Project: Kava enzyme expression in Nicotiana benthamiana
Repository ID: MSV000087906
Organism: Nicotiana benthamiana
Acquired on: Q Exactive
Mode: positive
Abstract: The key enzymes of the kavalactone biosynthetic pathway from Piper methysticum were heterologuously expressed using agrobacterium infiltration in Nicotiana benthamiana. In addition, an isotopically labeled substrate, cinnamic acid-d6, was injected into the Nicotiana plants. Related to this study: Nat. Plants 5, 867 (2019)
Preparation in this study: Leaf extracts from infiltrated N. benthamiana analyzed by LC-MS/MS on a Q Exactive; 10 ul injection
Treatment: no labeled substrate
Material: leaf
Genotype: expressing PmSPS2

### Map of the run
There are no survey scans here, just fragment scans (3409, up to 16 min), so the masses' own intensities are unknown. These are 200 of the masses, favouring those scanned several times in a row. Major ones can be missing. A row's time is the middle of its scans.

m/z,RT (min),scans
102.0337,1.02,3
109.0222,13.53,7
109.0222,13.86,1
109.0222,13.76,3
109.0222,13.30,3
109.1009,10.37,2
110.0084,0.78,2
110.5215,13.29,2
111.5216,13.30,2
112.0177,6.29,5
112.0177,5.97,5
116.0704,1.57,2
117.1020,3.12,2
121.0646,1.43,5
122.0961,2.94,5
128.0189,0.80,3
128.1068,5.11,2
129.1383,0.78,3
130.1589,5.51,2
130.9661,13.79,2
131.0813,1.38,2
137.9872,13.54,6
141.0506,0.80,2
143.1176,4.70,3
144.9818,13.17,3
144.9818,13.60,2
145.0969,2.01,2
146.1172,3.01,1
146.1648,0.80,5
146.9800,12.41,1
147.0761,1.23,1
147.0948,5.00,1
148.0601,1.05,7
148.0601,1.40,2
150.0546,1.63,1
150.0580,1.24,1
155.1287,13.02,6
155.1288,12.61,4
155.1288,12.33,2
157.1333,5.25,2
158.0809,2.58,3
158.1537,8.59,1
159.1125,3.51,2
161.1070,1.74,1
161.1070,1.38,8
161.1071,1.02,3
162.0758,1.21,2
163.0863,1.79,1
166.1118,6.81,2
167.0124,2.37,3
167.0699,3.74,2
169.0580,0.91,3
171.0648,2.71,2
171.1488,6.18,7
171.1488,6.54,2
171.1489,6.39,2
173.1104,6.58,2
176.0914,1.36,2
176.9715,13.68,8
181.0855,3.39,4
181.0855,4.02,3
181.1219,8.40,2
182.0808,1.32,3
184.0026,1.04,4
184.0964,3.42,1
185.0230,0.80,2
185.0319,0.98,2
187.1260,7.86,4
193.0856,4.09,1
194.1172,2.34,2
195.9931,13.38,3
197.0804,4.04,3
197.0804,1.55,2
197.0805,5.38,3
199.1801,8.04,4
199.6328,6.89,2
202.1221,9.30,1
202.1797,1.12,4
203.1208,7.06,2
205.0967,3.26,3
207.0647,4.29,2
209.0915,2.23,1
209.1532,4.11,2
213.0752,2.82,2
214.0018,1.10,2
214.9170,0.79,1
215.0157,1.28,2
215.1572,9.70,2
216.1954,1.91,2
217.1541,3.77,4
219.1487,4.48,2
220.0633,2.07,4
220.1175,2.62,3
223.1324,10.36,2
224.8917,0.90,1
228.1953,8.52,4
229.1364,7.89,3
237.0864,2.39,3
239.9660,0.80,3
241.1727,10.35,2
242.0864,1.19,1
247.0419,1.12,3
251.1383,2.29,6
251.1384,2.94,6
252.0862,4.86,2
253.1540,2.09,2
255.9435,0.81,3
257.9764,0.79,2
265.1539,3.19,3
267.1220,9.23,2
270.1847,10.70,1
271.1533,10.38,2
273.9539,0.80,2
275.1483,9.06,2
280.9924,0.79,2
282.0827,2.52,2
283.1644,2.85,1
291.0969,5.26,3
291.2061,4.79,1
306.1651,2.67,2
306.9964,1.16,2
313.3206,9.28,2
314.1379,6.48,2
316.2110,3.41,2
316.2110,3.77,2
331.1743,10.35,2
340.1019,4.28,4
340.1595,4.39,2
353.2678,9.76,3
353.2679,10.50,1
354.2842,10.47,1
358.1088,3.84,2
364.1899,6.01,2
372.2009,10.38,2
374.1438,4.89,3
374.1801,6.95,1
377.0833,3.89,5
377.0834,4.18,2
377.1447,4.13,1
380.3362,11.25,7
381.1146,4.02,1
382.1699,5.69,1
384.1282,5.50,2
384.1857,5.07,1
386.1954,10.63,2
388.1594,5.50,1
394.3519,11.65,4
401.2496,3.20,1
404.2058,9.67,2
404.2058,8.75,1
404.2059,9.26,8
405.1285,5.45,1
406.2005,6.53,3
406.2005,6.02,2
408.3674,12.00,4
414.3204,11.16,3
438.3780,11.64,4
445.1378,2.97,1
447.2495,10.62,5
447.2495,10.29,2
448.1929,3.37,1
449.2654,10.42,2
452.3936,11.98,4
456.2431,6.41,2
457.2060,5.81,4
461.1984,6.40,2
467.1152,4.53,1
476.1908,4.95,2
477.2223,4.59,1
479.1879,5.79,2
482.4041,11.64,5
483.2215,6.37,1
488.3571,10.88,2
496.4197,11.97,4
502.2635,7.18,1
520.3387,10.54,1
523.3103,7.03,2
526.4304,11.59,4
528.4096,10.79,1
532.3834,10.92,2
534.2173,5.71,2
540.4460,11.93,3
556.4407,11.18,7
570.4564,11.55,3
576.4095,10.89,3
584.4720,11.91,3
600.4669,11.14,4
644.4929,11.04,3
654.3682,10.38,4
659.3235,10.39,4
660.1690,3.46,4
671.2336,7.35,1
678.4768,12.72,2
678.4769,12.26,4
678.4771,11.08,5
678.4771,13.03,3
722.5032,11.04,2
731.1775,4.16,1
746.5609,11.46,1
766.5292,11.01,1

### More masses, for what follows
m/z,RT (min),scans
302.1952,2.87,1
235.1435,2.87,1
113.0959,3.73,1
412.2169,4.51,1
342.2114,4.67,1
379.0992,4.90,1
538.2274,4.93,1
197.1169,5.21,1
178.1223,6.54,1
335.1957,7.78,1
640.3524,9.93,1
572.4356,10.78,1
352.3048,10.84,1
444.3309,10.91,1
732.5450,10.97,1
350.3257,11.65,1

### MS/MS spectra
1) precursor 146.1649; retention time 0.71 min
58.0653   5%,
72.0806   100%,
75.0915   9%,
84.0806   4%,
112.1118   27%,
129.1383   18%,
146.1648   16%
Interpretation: Level 2: spermidine | C7H19N3 | [M+H]+ | NCCCCNCCCN. Compound class: Organic nitrogen compounds / Organonitrogen compounds.
Peaks:
- 146.1648 precursor
- 129.1383 C7H17N2+ (loss of NH3)
- 75.0915 C3H11N2+ (loss of C4H9N)
- 72.0806 C4H10N+ (loss of C3H10N2)
- 58.0653 C3H8N+ (loss of C4H12N2)

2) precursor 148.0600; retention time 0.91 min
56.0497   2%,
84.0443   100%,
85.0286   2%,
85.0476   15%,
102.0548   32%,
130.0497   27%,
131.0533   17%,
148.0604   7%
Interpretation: Level 2: glutamic acid | C5H9NO4 | [M+H]+ | NC(CCC(=O)O)C(=O)O.
Peaks:
- 148.0604 precursor
- 130.0497 C5H8NO3+ (loss of H2O)
- 102.0548 C4H8NO2+ (loss of CH2O2)
- 85.0286 C4H5O2+ (loss of CH5NO2)
- 84.0443 C4H6NO+ (loss of CH2O2 + H2O)
- 56.0497 C3H6N+ (loss of C2H4O4)

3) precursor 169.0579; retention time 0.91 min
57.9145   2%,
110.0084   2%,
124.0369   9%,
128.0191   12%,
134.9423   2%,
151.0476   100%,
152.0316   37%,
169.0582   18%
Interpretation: Best structure, with high confidence: Glutamine, NC(=O)CCC(N)C(=O)O (C5H10N2O3, [M+Na]+). Class: Carboxylic acids and derivatives.
Peaks:
- 169.0582 precursor
- 152.0316 C5H7NNaO3+ (loss of NH3)
- 151.0476 C5H8N2NaO2+ (loss of H2O)
- 124.0369 C4H7NNaO2+ (loss of CH3NO)
Candidates for C5H10N2O3 [M+Na]+, with the chance of each:
- Glutamine, NC(=O)CCC(N)C(=O)O, p=0.93
- none of these, p=0.07

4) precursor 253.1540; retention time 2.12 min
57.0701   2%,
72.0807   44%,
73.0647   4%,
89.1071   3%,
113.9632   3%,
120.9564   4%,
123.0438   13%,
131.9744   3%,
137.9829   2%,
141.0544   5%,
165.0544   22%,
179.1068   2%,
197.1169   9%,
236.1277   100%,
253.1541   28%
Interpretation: [M+H]+ of C13H20N2O3, probably N-(4-aminobutyl)-3-(3,4-dihydroxyphenyl)propanimidic acid, NCCCCNC(=O)CCc1ccc(O)c(O)c1. Class: Phenols.
Peaks:
- 253.1541 precursor
- 236.1277 C13H18NO3+ (loss of NH3)
- 197.1169 C11H17O3+ (loss of C2H4N2)
- 165.0544 C9H9O3+ (loss of C4H12N2)
- 141.0544 C7H9O3+
- 123.0438 C7H7O2+
- 72.0807 C4H10N+
Candidates for C13H20N2O3 [M+H]+, with the chance of each:
- N-(4-aminobutyl)-3-(3,4-dihydroxyphenyl)propanimidic acid, NCCCCNC(=O)CCc1ccc(O)c(O)c1, p=0.76
- none of these, p=0.24

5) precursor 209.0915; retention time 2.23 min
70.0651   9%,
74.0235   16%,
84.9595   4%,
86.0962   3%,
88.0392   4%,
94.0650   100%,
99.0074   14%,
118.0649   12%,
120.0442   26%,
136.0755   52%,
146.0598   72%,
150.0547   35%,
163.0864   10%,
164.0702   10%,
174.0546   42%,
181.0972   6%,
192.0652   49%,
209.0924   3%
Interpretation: [M+H]+ of Kynurenine (C10H12N2O3); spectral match. c1ccc(C(=O)CC(N)C(=O)O)c(N)c1. Class: Organic oxygen compounds > Organooxygen compounds.
Peaks:
- 209.0924 precursor
- 192.0652 C10H10NO3+ (loss of NH3)
- 174.0546 C10H8NO2+ (loss of H2O + NH3)
- 164.0702 C9H10NO2+ (loss of CH3NO)
- 163.0864 C9H11N2O+ (loss of CH2O2)
- 150.0547 C8H8NO2+ (loss of C2H5NO)
- 146.0598 C9H8NO+ (loss of CH5NO2)
- 136.0755 C8H10NO+ (loss of C2H3NO2)
- 120.0442 C7H6NO+ (loss of C3H7NO2)
- 118.0649 C8H8N+ (loss of C2H5NO3)
- 99.0074 C4H3O3+
- 94.0650 C6H8N+
- 88.0392 C3H6NO2+
- 74.0235 C2H4NO2+

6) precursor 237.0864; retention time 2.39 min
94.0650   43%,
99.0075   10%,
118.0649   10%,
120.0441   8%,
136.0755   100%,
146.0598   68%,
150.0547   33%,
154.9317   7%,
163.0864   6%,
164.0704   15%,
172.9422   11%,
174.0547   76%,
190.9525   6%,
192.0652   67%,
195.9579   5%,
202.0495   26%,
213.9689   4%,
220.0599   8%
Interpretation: Putatively Formylkynurenine (C11H12N2O4, [M+H]+): NC(CC(=O)c1ccccc1NC=O)C(=O)O.
Peaks:
- 220.0599 C11H10NO4+ (loss of NH3)
- 202.0495 C11H8NO3+ (loss of H2O + NH3)
- 192.0652 C10H10NO3+ (loss of CH3NO)
- 174.0547 C10H8NO2+ (loss of CH5NO2)
- 164.0704 C9H10NO2+ (loss of C2H3NO2)
- 163.0864 C9H11N2O+ (loss of C2H2O3)
- 150.0547 C8H8NO2+ (loss of C3H5NO2)
- 146.0598 C9H8NO+ (loss of C2H5NO3)
- 136.0755 C8H10NO+
- 120.0441 C7H6NO+
- 118.0649 C8H8N+
- 99.0075 C4H3O3+
- 94.0650 C6H8N+

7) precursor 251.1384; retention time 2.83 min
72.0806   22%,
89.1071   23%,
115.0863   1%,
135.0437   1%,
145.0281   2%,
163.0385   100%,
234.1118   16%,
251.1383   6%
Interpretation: C13H18N2O3, [M+H]+: Caffeoyl putrescin or an isomer (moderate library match). NCCCCNC(=O)C=Cc1ccc(O)c(O)c1. Belongs to Phenylpropanoids and polyketides > Cinnamic acids and derivatives.
Peaks:
- 251.1383 precursor
- 234.1118 C13H16NO3+ (loss of NH3)
- 163.0385 C9H7O3+ (loss of C4H12N2)
- 135.0437 C8H7O2+
- 115.0863 C5H11N2O+
- 89.1071 C4H13N2+
- 72.0806 C4H10N+

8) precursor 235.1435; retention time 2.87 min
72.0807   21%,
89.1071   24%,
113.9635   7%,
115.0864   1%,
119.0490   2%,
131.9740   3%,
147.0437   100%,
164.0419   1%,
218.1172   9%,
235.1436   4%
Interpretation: [M+H]+ of C13H18N2O2, probably Coumaroyl putrescin, NCCCCNC(=O)C=Cc1ccc(O)cc1. Class: Cinnamic acids and derivatives.
Peaks:
- 235.1436 precursor
- 218.1172 C13H16NO2+ (loss of NH3)
- 147.0437 C9H7O2+ coumaroyl acylium
- 89.1071 C4H13N2+
- 72.0807 C4H10N+
Candidates for C13H18N2O2 [M+H]+, with the chance of each:
- Coumaroyl putrescin, NCCCCNC(=O)C=Cc1ccc(O)cc1, p=0.89
- none of these, p=0.11

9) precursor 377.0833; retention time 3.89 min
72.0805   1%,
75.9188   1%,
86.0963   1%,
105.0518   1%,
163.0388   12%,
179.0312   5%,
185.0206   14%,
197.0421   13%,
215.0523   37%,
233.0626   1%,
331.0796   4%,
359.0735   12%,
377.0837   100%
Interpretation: [M+Na]+, C16H18O9, O=C(C=Cc1ccc(O)c(O)c1)OC1CC(O)(C(=O)O)CC(O)C1O, Chlorogenic Acid [level 2] Regioisomers cannot be ruled out by MS2. (Organic oxygen compounds / Organooxygen compounds).
Peaks:
- 377.0837 precursor
- 359.0735 C16H16NaO8+ (loss of H2O)
- 215.0523 C7H12NaO6+
- 197.0421 C7H10NaO5+
- 185.0206 C9H6NaO3+
- 179.0312 C7H8NaO4+
- 163.0388 C9H7O3+ caffeoyl acylium

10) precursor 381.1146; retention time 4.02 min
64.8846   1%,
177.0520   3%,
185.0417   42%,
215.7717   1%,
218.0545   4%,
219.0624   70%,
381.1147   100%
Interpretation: [M+Na]+ of C16H22O9; a weak lead is COc1cc(C(C)=O)cc(OC)c1OC1OC(CO)C(O)C(O)C1O or something close to it. Class: Organooxygen compounds.
Peaks:
- 381.1147 precursor
- 219.0624 C10H12NaO4+
- 185.0417 C6H10NaO5+
- 177.0520 C8H10NaO3+
Candidates for C16H22O9 [M+Na]+, with the chance of each:
- COc1cc(C(C)=O)cc(OC)c1OC1OC(CO)C(O)C(O)C1O, p=0.16
- none of these, p=0.84

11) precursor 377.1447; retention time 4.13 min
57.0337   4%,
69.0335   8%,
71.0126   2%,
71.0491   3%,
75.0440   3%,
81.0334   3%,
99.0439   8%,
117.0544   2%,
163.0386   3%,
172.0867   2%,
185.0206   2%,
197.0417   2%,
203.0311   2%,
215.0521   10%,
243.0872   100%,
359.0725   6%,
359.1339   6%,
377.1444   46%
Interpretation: [M+H]+, C17H20N4O6, Cc1cc2nc3c(=O)[nH]c(=O)nc-3n(CC(O)C(O)C(O)CO)c2cc1C, Riboflavin [level 2].
Peaks:
- 377.1444 precursor
- 359.1339 C17H19N4O5+ (loss of H2O)
- 243.0872 C12H11N4O2+
- 172.0867 C10H10N3+
- 117.0544 C5H9O3+
- 99.0439 C5H7O2+
- 81.0334 C5H5O+
- 75.0440 C3H7O2+
- 71.0491 C4H7O+
- 71.0126 C3H3O2+
- 69.0335 C4H5O+
- 57.0337 C3H5O+

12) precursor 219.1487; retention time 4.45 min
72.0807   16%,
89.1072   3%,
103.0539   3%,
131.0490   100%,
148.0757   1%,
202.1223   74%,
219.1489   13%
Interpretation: [M+H]+ of C13H18N2O; probably Cinnamoyl putrescin, NCCCCNC(=O)C=Cc1ccccc1 or a near isomer. Class: Cinnamic acids and derivatives.
Peaks:
- 219.1489 precursor
- 202.1223 C13H16NO+ (loss of NH3)
- 131.0490 C9H7O+ (loss of C4H12N2)
- 72.0807 C4H10N+
Candidates for C13H18N2O [M+H]+, with the chance of each:
- Cinnamoyl putrescin, NCCCCNC(=O)C=Cc1ccccc1, p=0.49
- none of these, p=0.51

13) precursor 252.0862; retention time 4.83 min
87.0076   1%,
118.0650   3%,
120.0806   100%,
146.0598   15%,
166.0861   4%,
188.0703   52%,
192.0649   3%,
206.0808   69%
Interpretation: [M+H]+ of C12H13NO5, probably n-carboxyacetyl-d-phenylalanine, O=C(O)CC(=O)NC(Cc1ccccc1)C(=O)O. Class: Carboxylic acids and derivatives.
Peaks:
- 206.0808 C11H12NO3+ (loss of CH2O2)
- 188.0703 C11H10NO2+ (loss of CH2O2 + H2O)
- 146.0598 C9H8NO+
- 120.0806 C8H10N+ phenylalanine immonium
Candidates for C12H13NO5 [M+H]+, with the chance of each:
- n-carboxyacetyl-d-phenylalanine, O=C(O)CC(=O)NC(Cc1ccccc1)C(=O)O, p=0.75
- none of these, p=0.25

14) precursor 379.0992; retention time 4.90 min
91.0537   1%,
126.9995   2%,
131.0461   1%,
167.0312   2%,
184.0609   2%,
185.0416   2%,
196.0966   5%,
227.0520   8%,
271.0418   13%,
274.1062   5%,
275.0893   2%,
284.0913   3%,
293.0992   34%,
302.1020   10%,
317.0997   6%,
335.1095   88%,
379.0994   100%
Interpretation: [M+Na]+ of C16H20O9; a weak lead is O=C(O)CC(=O)OCC1OC(OCc2ccccc2)C(O)C(O)C1O or something close to it. Class: Organooxygen compounds.
Peaks:
- 379.0994 precursor
- 335.1095 C15H20NaO7+ (loss of CO2)
- 317.0997 C15H18NaO6+ (loss of CH2O3)
- 293.0992 C13H18NaO6+ (loss of C3H2O3)
- 271.0418 C9H12NaO8+
- 227.0520 C8H12NaO6+

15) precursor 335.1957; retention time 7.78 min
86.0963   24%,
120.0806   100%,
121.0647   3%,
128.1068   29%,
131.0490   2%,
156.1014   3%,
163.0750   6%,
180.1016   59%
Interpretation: [M+H]+ of C18H26N2O4; a weak lead is COC(=O)C(Cc1ccccc1)NC(=O)C(CC(C)C)NC(C)=O or something close to it. Class: Carboxylic acids and derivatives.
Peaks:
- 180.1016 C10H14NO2+
- 163.0750 C10H11O2+
- 128.1068 C7H14NO+
- 120.0806 C8H10N+
- 86.0963 C5H12N+

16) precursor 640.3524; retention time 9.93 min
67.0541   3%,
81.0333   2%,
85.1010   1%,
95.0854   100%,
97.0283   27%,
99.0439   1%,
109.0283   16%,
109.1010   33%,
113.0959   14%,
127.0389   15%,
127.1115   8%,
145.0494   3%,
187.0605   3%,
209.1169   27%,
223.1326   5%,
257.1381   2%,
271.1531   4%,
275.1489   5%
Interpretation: [M+NH4]+ of C29H50O14; a weak lead is CCC(C)CCCC(=O)OC1C(OC2(CO)OC(COC(C)=O)C(O)C2O)OC(CO)C(O)C1OC(=O)CCCC(C)C or something close to it. Class: Saccharolipids.
Peaks:
- 275.1489 C13H23O6+
- 271.1531 C14H23O5+
- 223.1326 C13H19O3+
- 209.1169 C12H17O3+
- 127.1115 C8H15O+
- 127.0389 C6H7O3+
- 113.0959 C7H13O+
- 109.1010 C8H13+
- 109.0283 C6H5O2+
- 97.0283 C5H5O2+
- 95.0854 C7H11+

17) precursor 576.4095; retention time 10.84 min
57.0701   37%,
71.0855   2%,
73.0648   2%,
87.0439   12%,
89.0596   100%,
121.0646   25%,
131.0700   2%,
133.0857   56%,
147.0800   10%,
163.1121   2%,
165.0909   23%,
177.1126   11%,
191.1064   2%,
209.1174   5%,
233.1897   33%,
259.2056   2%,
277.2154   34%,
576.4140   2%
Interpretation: Tentatively Anapoe-X-114, CC(C)(C)CC(C)(C)c1ccc(OCCOCCOCCOCCOCCOCCOCCOCCO)cc1 (C30H54O9, [M+NH4]+).
Peaks:
- 576.4140 precursor
- 277.2154 C18H29O2+
- 233.1897 C16H25O+
- 209.1174 C12H17O3+
- 177.1126 C8H17O4+
- 165.0909 C10H13O2+
- 147.0800 C10H11O+
- 133.0857 C6H13O3+
- 121.0646 C8H9O+
- 89.0596 C4H9O2+
- 87.0439 C4H7O2+
- 57.0701 C4H9+
Candidates for C30H54O9 [M+NH4]+, with the chance of each:
- Anapoe-X-114, CC(C)(C)CC(C)(C)c1ccc(OCCOCCOCCOCCOCCOCCOCCOCCO)cc1, p=0.53
- CCCCCCCCc1ccc(OCCOCCOCCOCCOCCOCCOCCOCCO)cc1, p=0.11
- none of these, p=0.36

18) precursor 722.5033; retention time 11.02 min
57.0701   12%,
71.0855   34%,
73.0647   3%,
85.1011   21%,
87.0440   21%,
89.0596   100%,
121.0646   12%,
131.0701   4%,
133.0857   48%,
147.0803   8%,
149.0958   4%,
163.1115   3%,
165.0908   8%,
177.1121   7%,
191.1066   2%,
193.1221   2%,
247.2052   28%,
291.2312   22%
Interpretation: [M+NH4]+ of C37H68O12; a weak lead is CCCCCCCCCc1ccc(OCCOCCOCCOCCOCCOCCOCCOCCOCCOCCOCCO)cc1 or something close to it. Class: Phenol ethers.
Peaks:
- 291.2312 C19H31O2+
- 247.2052 C17H27O+
- 177.1121 C8H17O4+
- 165.0908 C10H13O2+
- 149.0958 C10H13O+
- 147.0803 C10H11O+
- 133.0857 C6H13O3+
- 131.0701 C6H11O3+
- 121.0646 C8H9O+
- 89.0596 C4H9O2+
- 87.0440 C4H7O2+
- 85.1011 C6H13+
- 71.0855 C5H11+
- 57.0701 C4H9+
Candidates for C37H68O12 [M+NH4]+, with the chance of each:
- CCCCCCCCCc1ccc(OCCOCCOCCOCCOCCOCCOCCOCCOCCOCCOCCO)cc1, p=0.37
- CCCCCCC(C)(C)c1ccc(OCCOCCOCCOCCOCCOCCOCCOCCOCCOCCOCCO)cc1, p=0.11
- CCC(C)CCC(CC)c1ccc(OCCOCCOCCOCCOCCOCCOCCOCCOCCOCCOCCO)cc1, p=0.06
- none of these, p=0.46

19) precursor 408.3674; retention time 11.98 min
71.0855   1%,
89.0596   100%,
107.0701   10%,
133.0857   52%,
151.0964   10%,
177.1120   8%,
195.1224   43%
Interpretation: [M+NH4]+ of C22H46O5; a weak lead is 2-[2-[2-(2-tetradecoxyethoxy)ethoxy]ethoxy]ethanol, CCCCCCCCCCCCCCOCCOCCOCCOCCO or something close to it. Class: Organooxygen compounds.
Peaks:
- 195.1224 C8H19O5+
- 151.0964 C6H15O4+
- 107.0701 C4H11O3+

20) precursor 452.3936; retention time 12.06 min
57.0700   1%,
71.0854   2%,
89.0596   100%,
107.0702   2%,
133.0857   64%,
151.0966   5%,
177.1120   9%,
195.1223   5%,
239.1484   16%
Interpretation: [M+NH4]+ of C24H50O6; probably CCCCCCCCCCCCCCOCCOCCOCCOCCOCCO or a near isomer. Class: Organooxygen compounds.
Peaks:
- 239.1484 C10H23O6+
- 195.1223 C8H19O5+
- 151.0966 C6H15O4+

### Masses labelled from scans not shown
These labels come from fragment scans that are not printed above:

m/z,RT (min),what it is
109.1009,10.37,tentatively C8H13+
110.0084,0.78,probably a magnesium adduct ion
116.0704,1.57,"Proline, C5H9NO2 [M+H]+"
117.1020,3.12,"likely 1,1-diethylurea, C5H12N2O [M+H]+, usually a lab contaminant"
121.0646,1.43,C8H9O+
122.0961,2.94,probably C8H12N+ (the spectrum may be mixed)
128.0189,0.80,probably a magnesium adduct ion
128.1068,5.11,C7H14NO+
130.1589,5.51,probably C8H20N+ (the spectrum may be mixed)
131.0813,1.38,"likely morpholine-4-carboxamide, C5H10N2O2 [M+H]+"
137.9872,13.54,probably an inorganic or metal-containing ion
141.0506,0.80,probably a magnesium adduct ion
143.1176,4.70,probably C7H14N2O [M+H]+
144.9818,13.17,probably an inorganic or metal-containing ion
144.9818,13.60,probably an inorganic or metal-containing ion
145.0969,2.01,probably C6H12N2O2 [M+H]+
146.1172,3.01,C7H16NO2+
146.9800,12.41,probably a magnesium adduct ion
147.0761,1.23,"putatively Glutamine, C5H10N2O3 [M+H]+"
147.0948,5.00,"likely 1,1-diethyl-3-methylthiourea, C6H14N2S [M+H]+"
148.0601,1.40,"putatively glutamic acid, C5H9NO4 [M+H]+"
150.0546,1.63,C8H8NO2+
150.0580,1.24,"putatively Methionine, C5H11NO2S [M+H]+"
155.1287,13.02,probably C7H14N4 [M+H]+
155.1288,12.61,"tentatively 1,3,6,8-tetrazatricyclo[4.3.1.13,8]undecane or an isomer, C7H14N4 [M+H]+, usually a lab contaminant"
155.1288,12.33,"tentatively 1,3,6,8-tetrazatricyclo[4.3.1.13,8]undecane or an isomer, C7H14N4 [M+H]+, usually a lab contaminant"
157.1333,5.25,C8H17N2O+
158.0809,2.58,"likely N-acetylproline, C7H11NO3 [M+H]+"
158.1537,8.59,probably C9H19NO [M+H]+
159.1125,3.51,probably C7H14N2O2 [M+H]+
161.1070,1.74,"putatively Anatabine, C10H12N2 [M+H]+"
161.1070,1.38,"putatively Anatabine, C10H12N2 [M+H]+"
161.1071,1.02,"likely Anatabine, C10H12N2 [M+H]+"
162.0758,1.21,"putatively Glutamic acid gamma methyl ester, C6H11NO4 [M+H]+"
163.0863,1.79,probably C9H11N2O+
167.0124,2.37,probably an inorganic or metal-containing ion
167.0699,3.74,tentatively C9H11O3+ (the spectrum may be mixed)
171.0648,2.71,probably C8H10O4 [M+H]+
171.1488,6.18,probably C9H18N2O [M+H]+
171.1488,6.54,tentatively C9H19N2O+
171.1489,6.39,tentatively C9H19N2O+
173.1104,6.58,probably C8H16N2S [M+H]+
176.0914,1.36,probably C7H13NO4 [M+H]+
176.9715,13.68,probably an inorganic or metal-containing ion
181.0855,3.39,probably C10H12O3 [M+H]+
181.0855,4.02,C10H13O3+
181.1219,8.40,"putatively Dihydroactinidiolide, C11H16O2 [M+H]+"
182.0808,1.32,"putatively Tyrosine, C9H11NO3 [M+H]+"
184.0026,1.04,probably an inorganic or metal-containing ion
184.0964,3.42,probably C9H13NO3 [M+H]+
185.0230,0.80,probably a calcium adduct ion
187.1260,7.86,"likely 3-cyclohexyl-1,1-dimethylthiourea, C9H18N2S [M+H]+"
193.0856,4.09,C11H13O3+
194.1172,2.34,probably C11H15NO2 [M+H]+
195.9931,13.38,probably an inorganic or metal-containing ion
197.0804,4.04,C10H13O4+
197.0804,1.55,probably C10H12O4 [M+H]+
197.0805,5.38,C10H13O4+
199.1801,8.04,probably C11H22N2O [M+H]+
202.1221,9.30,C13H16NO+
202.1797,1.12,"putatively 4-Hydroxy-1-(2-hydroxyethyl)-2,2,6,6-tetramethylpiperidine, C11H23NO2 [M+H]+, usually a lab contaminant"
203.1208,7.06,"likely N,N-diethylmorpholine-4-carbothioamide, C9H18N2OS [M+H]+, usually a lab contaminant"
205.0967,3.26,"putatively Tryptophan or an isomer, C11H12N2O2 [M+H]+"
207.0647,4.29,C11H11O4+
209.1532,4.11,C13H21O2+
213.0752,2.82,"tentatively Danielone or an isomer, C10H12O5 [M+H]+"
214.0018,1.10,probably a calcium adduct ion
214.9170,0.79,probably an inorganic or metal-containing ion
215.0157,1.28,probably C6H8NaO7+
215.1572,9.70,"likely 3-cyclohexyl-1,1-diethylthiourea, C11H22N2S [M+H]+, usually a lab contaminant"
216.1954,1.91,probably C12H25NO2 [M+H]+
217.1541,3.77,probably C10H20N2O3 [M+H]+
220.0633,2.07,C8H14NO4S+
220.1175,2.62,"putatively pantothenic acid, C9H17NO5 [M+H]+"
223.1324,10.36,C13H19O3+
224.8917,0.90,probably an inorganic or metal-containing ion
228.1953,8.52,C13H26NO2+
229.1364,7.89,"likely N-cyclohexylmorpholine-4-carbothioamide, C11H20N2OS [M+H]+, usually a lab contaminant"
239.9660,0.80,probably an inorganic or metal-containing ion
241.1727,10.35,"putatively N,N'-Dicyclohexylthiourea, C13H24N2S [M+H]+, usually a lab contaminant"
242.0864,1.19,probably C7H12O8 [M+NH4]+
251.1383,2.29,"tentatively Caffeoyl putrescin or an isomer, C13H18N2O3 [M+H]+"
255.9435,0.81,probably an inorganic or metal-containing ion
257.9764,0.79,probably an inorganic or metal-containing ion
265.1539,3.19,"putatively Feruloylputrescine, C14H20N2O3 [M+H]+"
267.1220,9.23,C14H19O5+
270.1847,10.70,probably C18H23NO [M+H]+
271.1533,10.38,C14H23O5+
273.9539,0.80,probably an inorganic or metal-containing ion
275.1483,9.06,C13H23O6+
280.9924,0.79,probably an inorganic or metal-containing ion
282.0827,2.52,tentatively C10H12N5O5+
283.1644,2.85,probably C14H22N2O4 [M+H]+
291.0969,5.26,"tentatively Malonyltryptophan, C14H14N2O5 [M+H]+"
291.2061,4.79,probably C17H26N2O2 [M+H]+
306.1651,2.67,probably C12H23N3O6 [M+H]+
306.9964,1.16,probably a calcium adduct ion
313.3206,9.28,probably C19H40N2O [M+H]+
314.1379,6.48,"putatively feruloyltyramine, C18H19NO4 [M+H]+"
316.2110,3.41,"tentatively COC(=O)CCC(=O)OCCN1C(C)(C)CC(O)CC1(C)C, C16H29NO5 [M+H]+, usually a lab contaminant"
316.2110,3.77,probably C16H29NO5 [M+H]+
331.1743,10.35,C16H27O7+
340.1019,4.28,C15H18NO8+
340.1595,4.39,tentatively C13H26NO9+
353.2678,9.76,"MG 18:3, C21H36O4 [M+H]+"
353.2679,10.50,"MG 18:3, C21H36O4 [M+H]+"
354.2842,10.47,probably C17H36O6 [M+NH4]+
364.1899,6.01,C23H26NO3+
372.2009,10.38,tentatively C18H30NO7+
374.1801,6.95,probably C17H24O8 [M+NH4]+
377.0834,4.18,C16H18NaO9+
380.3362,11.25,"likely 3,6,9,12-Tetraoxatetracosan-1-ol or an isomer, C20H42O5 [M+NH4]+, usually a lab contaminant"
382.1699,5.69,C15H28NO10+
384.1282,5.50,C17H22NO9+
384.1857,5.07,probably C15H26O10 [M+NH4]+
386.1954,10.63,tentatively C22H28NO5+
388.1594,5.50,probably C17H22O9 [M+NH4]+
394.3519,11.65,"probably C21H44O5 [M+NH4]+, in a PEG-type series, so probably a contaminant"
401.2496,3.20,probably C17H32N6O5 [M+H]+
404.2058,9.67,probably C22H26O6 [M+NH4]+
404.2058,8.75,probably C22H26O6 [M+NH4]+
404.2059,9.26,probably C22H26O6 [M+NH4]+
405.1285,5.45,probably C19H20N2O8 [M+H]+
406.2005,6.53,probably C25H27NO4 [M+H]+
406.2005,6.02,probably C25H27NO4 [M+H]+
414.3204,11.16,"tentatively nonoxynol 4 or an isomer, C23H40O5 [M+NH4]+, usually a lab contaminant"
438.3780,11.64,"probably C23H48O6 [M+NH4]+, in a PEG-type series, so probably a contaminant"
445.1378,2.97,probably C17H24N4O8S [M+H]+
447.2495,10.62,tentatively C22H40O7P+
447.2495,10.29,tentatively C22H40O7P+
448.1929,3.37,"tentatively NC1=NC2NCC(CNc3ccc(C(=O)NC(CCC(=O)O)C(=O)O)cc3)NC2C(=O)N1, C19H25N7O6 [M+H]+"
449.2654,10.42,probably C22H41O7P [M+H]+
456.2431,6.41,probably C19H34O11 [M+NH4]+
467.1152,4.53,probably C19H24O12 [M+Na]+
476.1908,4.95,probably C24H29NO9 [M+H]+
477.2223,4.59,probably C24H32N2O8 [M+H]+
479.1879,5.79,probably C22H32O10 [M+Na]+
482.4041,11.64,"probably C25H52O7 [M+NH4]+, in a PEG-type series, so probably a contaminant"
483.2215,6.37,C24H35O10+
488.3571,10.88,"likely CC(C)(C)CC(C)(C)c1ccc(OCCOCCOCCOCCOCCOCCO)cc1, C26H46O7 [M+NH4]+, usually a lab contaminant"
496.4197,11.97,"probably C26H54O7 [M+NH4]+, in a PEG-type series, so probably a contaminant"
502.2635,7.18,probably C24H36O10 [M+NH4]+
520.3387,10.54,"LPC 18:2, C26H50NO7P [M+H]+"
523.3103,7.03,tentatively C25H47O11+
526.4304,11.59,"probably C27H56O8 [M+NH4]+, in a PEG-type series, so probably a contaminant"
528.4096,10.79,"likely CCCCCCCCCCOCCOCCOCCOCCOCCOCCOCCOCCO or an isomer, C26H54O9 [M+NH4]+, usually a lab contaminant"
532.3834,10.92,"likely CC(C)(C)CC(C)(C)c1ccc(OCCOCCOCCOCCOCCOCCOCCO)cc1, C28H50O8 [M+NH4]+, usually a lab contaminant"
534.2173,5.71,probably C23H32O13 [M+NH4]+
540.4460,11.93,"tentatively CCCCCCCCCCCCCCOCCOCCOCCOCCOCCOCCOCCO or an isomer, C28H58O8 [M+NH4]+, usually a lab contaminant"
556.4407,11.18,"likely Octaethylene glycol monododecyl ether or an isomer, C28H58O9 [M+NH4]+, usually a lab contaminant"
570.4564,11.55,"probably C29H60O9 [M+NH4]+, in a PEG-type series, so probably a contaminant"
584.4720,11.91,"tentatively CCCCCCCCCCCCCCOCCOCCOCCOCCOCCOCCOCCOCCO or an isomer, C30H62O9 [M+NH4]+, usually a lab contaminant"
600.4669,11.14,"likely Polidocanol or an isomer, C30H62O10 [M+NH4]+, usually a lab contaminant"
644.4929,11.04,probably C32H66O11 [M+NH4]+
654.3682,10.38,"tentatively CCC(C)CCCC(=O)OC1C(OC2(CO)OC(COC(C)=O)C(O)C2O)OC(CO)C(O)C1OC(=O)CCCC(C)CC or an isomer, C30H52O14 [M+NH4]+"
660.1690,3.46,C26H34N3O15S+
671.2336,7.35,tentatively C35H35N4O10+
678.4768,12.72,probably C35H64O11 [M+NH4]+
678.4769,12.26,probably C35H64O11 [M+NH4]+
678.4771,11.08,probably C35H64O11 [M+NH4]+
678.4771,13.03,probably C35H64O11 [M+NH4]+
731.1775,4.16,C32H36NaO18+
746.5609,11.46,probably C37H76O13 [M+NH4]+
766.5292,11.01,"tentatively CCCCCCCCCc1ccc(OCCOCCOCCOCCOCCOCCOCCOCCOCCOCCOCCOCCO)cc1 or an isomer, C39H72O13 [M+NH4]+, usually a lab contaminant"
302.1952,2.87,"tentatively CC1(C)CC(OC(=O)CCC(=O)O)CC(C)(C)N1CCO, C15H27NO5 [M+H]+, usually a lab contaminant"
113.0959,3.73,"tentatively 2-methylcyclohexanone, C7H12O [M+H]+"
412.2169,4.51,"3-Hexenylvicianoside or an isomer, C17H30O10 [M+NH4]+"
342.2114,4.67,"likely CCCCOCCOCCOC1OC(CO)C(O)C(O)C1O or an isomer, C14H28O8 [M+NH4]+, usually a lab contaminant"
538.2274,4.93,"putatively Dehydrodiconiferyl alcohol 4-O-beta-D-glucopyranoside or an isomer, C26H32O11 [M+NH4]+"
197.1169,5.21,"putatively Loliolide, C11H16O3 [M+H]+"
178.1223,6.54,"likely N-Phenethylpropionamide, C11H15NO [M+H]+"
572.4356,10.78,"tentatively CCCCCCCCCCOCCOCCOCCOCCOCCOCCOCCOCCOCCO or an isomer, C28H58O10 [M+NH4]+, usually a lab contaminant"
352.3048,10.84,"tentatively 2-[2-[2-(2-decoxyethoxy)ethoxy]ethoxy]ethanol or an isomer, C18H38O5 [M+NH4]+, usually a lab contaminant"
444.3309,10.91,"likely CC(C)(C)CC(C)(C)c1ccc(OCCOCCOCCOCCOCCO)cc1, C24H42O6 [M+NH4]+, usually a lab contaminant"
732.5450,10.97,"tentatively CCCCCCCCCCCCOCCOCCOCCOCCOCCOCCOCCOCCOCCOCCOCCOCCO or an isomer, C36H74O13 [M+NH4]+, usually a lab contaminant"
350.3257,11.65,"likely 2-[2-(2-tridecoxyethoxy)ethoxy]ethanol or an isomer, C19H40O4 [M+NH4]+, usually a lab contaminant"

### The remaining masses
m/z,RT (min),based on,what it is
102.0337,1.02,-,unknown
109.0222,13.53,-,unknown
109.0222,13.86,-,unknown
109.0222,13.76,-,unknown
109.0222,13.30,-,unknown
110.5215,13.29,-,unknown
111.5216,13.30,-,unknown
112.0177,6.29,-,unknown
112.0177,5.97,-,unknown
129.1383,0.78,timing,probably [M+H-NH3]+ of the molecule that gives 146.1648 (putatively spermidine)
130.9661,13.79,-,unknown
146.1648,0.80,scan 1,"putatively spermidine, C7H19N3 [M+H]+"
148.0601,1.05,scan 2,"putatively glutamic acid, C5H9NO4 [M+H]+"
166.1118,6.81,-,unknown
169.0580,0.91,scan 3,"Glutamine, C5H10N2O3 [M+Na]+"
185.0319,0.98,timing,probably [M+K]+ of the molecule that gives 169.0580 (Glutamine)
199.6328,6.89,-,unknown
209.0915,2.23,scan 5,"putatively Kynurenine, C10H12N2O3 [M+H]+"
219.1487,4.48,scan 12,"likely Cinnamoyl putrescin or an isomer, C13H18N2O [M+H]+"
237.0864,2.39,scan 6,"putatively Formylkynurenine, C11H12N2O4 [M+H]+"
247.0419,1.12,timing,probably [M+Na]+ of the molecule that gives 242.0864 (C7H12O8)
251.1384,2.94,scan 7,"tentatively Caffeoyl putrescin or an isomer, C13H18N2O3 [M+H]+"
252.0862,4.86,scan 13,"likely n-carboxyacetyl-d-phenylalanine, C12H13NO5 [M+H]+"
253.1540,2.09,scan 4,"likely N-(4-aminobutyl)-3-(3,4-dihydroxyphenyl)propanimidic acid, C13H20N2O3 [M+H]+"
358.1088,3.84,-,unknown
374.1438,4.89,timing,probably [M+NH4]+ of the molecule that gives 379.0992 (tentatively O=C(O)CC(=O)OCC1OC(OCc2ccccc2)C(O)C(O)C1O or an isomer)
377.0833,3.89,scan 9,"putatively Chlorogenic Acid, C16H18O9 [M+Na]+"
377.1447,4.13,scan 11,"putatively Riboflavin, C17H20N4O6 [M+H]+"
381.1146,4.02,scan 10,"tentatively COc1cc(C(C)=O)cc(OC)c1OC1OC(CO)C(O)C(O)C1O or an isomer, C16H22O9 [M+Na]+"
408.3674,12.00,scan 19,"tentatively 2-[2-[2-(2-tetradecoxyethoxy)ethoxy]ethoxy]ethanol or an isomer, C22H46O5 [M+NH4]+, usually a lab contaminant"
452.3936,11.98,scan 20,"likely CCCCCCCCCCCCCCOCCOCCOCCOCCOCCO or an isomer, C24H50O6 [M+NH4]+, usually a lab contaminant"
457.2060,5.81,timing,probably [M+H]+ of the molecule that gives 479.1879 (C22H32O10)
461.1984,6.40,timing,probably [M+Na]+ of the molecule that gives 456.2431 (C19H34O11)
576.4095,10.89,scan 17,"tentatively Anapoe-X-114, C30H54O9 [M+NH4]+, usually a lab contaminant"
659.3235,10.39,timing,probably [M+Na]+ of the molecule that gives 654.3682 (C30H52O14)
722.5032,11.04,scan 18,"tentatively CCCCCCCCCc1ccc(OCCOCCOCCOCCOCCOCCOCCOCCOCCOCCOCCO)cc1 or an isomer, C37H68O12 [M+NH4]+, usually a lab contaminant"
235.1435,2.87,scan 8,"likely Coumaroyl putrescin, C13H18N2O2 [M+H]+"
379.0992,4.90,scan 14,"tentatively O=C(O)CC(=O)OCC1OC(OCc2ccccc2)C(O)C(O)C1O or an isomer, C16H20O9 [M+Na]+"
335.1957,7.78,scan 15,"tentatively COC(=O)C(Cc1ccccc1)NC(=O)C(CC(C)C)NC(C)=O or an isomer, C18H26N2O4 [M+H]+"
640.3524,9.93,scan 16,"tentatively CCC(C)CCCC(=O)OC1C(OC2(CO)OC(COC(C)=O)C(O)C2O)OC(CO)C(O)C1OC(=O)CCCC(C)C or an isomer, C29H50O14 [M+NH4]+"

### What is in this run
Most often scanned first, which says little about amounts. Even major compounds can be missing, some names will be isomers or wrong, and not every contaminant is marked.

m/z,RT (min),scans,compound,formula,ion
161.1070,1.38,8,putatively Anatabine,C10H12N2,[M+H]+
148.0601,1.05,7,putatively glutamic acid,C5H9NO4,[M+H]+
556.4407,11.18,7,"likely Octaethylene glycol monododecyl ether or an isomer, usually a lab contaminant",C28H58O9,[M+NH4]+
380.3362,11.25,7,"likely 3,6,9,12-Tetraoxatetracosan-1-ol or an isomer, usually a lab contaminant",C20H42O5,[M+NH4]+
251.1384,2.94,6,tentatively Caffeoyl putrescin or an isomer,C13H18N2O3,[M+H]+
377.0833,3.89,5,putatively Chlorogenic Acid,C16H18O9,[M+Na]+
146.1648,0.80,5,putatively spermidine,C7H19N3,[M+H]+
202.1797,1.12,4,"putatively 4-Hydroxy-1-(2-hydroxyethyl)-2,2,6,6-tetramethylpiperidine, usually a lab contaminant",C11H23NO2,[M+H]+
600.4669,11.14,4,"likely Polidocanol or an isomer, usually a lab contaminant",C30H62O10,[M+NH4]+
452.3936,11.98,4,"likely CCCCCCCCCCCCCCOCCOCCOCCOCCOCCO or an isomer, usually a lab contaminant",C24H50O6,[M+NH4]+
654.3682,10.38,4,tentatively CCC(C)CCCC(=O)OC1C(OC2(CO)OC(COC(C)=O)C(O)C2O)OC(CO)C(O)C1OC(=O)CCCC(C)CC or an isomer,C30H52O14,[M+NH4]+
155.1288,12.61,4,"tentatively 1,3,6,8-tetrazatricyclo[4.3.1.13,8]undecane or an isomer, usually a lab contaminant",C7H14N4,[M+H]+
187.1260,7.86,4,"likely 3-cyclohexyl-1,1-dimethylthiourea",C9H18N2S,[M+H]+
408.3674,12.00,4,"tentatively 2-[2-[2-(2-tetradecoxyethoxy)ethoxy]ethoxy]ethanol or an isomer, usually a lab contaminant",C22H46O5,[M+NH4]+
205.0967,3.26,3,putatively Tryptophan or an isomer,C11H12N2O2,[M+H]+
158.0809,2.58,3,likely N-acetylproline,C7H11NO3,[M+H]+
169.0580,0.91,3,Glutamine,C5H10N2O3,[M+Na]+
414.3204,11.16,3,"tentatively nonoxynol 4 or an isomer, usually a lab contaminant",C23H40O5,[M+NH4]+
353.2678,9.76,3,MG 18:3,C21H36O4,[M+H]+
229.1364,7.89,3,"likely N-cyclohexylmorpholine-4-carbothioamide, usually a lab contaminant",C11H20N2OS,[M+H]+
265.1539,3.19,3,putatively Feruloylputrescine,C14H20N2O3,[M+H]+
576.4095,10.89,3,"tentatively Anapoe-X-114, usually a lab contaminant",C30H54O9,[M+NH4]+
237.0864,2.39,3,putatively Formylkynurenine,C11H12N2O4,[M+H]+
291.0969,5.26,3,tentatively Malonyltryptophan,C14H14N2O5,[M+H]+
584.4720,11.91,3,"tentatively CCCCCCCCCCCCCCOCCOCCOCCOCCOCCOCCOCCOCCO or an isomer, usually a lab contaminant",C30H62O9,[M+NH4]+
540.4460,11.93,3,"tentatively CCCCCCCCCCCCCCOCCOCCOCCOCCOCCOCCOCCO or an isomer, usually a lab contaminant",C28H58O8,[M+NH4]+
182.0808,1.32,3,putatively Tyrosine,C9H11NO3,[M+H]+
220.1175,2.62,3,putatively pantothenic acid,C9H17NO5,[M+H]+
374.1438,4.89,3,tentatively O=C(O)CC(=O)OCC1OC(OCc2ccccc2)C(O)C(O)C1O or an isomer,C16H20O9,probably [M+NH4]+
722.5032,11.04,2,"tentatively CCCCCCCCCc1ccc(OCCOCCOCCOCCOCCOCCOCCOCCOCCOCCOCCO)cc1 or an isomer, usually a lab contaminant",C37H68O12,[M+NH4]+
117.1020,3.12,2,"likely 1,1-diethylurea, usually a lab contaminant",C5H12N2O,[M+H]+
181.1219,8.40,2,putatively Dihydroactinidiolide,C11H16O2,[M+H]+
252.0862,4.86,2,likely n-carboxyacetyl-d-phenylalanine,C12H13NO5,[M+H]+
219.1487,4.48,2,likely Cinnamoyl putrescin or an isomer,C13H18N2O,[M+H]+
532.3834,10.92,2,"likely CC(C)(C)CC(C)(C)c1ccc(OCCOCCOCCOCCOCCOCCOCCO)cc1, usually a lab contaminant",C28H50O8,[M+NH4]+
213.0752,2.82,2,tentatively Danielone or an isomer,C10H12O5,[M+H]+
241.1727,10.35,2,"putatively N,N'-Dicyclohexylthiourea, usually a lab contaminant",C13H24N2S,[M+H]+
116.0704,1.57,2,Proline,C5H9NO2,[M+H]+
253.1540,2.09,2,"likely N-(4-aminobutyl)-3-(3,4-dihydroxyphenyl)propanimidic acid",C13H20N2O3,[M+H]+
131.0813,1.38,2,likely morpholine-4-carboxamide,C5H10N2O2,[M+H]+
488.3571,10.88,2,"likely CC(C)(C)CC(C)(C)c1ccc(OCCOCCOCCOCCOCCOCCO)cc1, usually a lab contaminant",C26H46O7,[M+NH4]+
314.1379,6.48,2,putatively feruloyltyramine,C18H19NO4,[M+H]+
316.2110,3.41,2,"tentatively COC(=O)CCC(=O)OCCN1C(C)(C)CC(O)CC1(C)C, usually a lab contaminant",C16H29NO5,[M+H]+
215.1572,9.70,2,"likely 3-cyclohexyl-1,1-diethylthiourea, usually a lab contaminant",C11H22N2S,[M+H]+
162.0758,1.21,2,putatively Glutamic acid gamma methyl ester,C6H11NO4,[M+H]+
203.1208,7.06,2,"likely N,N-diethylmorpholine-4-carbothioamide, usually a lab contaminant",C9H18N2OS,[M+H]+
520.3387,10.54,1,LPC 18:2,C26H50NO7P,[M+H]+
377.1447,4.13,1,putatively Riboflavin,C17H20N4O6,[M+H]+
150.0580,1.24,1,putatively Methionine,C5H11NO2S,[M+H]+
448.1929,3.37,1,tentatively NC1=NC2NCC(CNc3ccc(C(=O)NC(CCC(=O)O)C(=O)O)cc3)NC2C(=O)N1,C19H25N7O6,[M+H]+
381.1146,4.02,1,tentatively COc1cc(C(C)=O)cc(OC)c1OC1OC(CO)C(O)C(O)C1O or an isomer,C16H22O9,[M+Na]+
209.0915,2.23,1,putatively Kynurenine,C10H12N2O3,[M+H]+
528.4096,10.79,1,"likely CCCCCCCCCCOCCOCCOCCOCCOCCOCCOCCOCCO or an isomer, usually a lab contaminant",C26H54O9,[M+NH4]+
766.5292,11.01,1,"tentatively CCCCCCCCCc1ccc(OCCOCCOCCOCCOCCOCCOCCOCCOCCOCCOCCOCCO)cc1 or an isomer, usually a lab contaminant",C39H72O13,[M+NH4]+
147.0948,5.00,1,"likely 1,1-diethyl-3-methylthiourea",C6H14N2S,[M+H]+
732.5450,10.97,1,"tentatively CCCCCCCCCCCCOCCOCCOCCOCCOCCOCCOCCOCCOCCOCCOCCOCCO or an isomer, usually a lab contaminant",C36H74O13,[M+NH4]+
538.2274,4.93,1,putatively Dehydrodiconiferyl alcohol 4-O-beta-D-glucopyranoside or an isomer,C26H32O11,[M+NH4]+
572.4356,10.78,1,"tentatively CCCCCCCCCCOCCOCCOCCOCCOCCOCCOCCOCCOCCO or an isomer, usually a lab contaminant",C28H58O10,[M+NH4]+
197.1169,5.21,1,putatively Loliolide,C11H16O3,[M+H]+
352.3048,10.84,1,"tentatively 2-[2-[2-(2-decoxyethoxy)ethoxy]ethoxy]ethanol or an isomer, usually a lab contaminant",C18H38O5,[M+NH4]+
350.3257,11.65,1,"likely 2-[2-(2-tridecoxyethoxy)ethoxy]ethanol or an isomer, usually a lab contaminant",C19H40O4,[M+NH4]+
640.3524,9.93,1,tentatively CCC(C)CCCC(=O)OC1C(OC2(CO)OC(COC(C)=O)C(O)C2O)OC(CO)C(O)C1OC(=O)CCCC(C)C or an isomer,C29H50O14,[M+NH4]+
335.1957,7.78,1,tentatively COC(=O)C(Cc1ccccc1)NC(=O)C(CC(C)C)NC(C)=O or an isomer,C18H26N2O4,[M+H]+
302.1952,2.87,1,"tentatively CC1(C)CC(OC(=O)CCC(=O)O)CC(C)(C)N1CCO, usually a lab contaminant",C15H27NO5,[M+H]+
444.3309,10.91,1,"likely CC(C)(C)CC(C)(C)c1ccc(OCCOCCOCCOCCOCCO)cc1, usually a lab contaminant",C24H42O6,[M+NH4]+
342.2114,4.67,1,"likely CCCCOCCOCCOC1OC(CO)C(O)C(O)C1O or an isomer, usually a lab contaminant",C14H28O8,[M+NH4]+
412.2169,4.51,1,3-Hexenylvicianoside or an isomer,C17H30O10,[M+NH4]+
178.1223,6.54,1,likely N-Phenethylpropionamide,C11H15NO,[M+H]+
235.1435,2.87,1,likely Coumaroyl putrescin,C13H18N2O2,[M+H]+
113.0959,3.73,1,tentatively 2-methylcyclohexanone,C7H12O,[M+H]+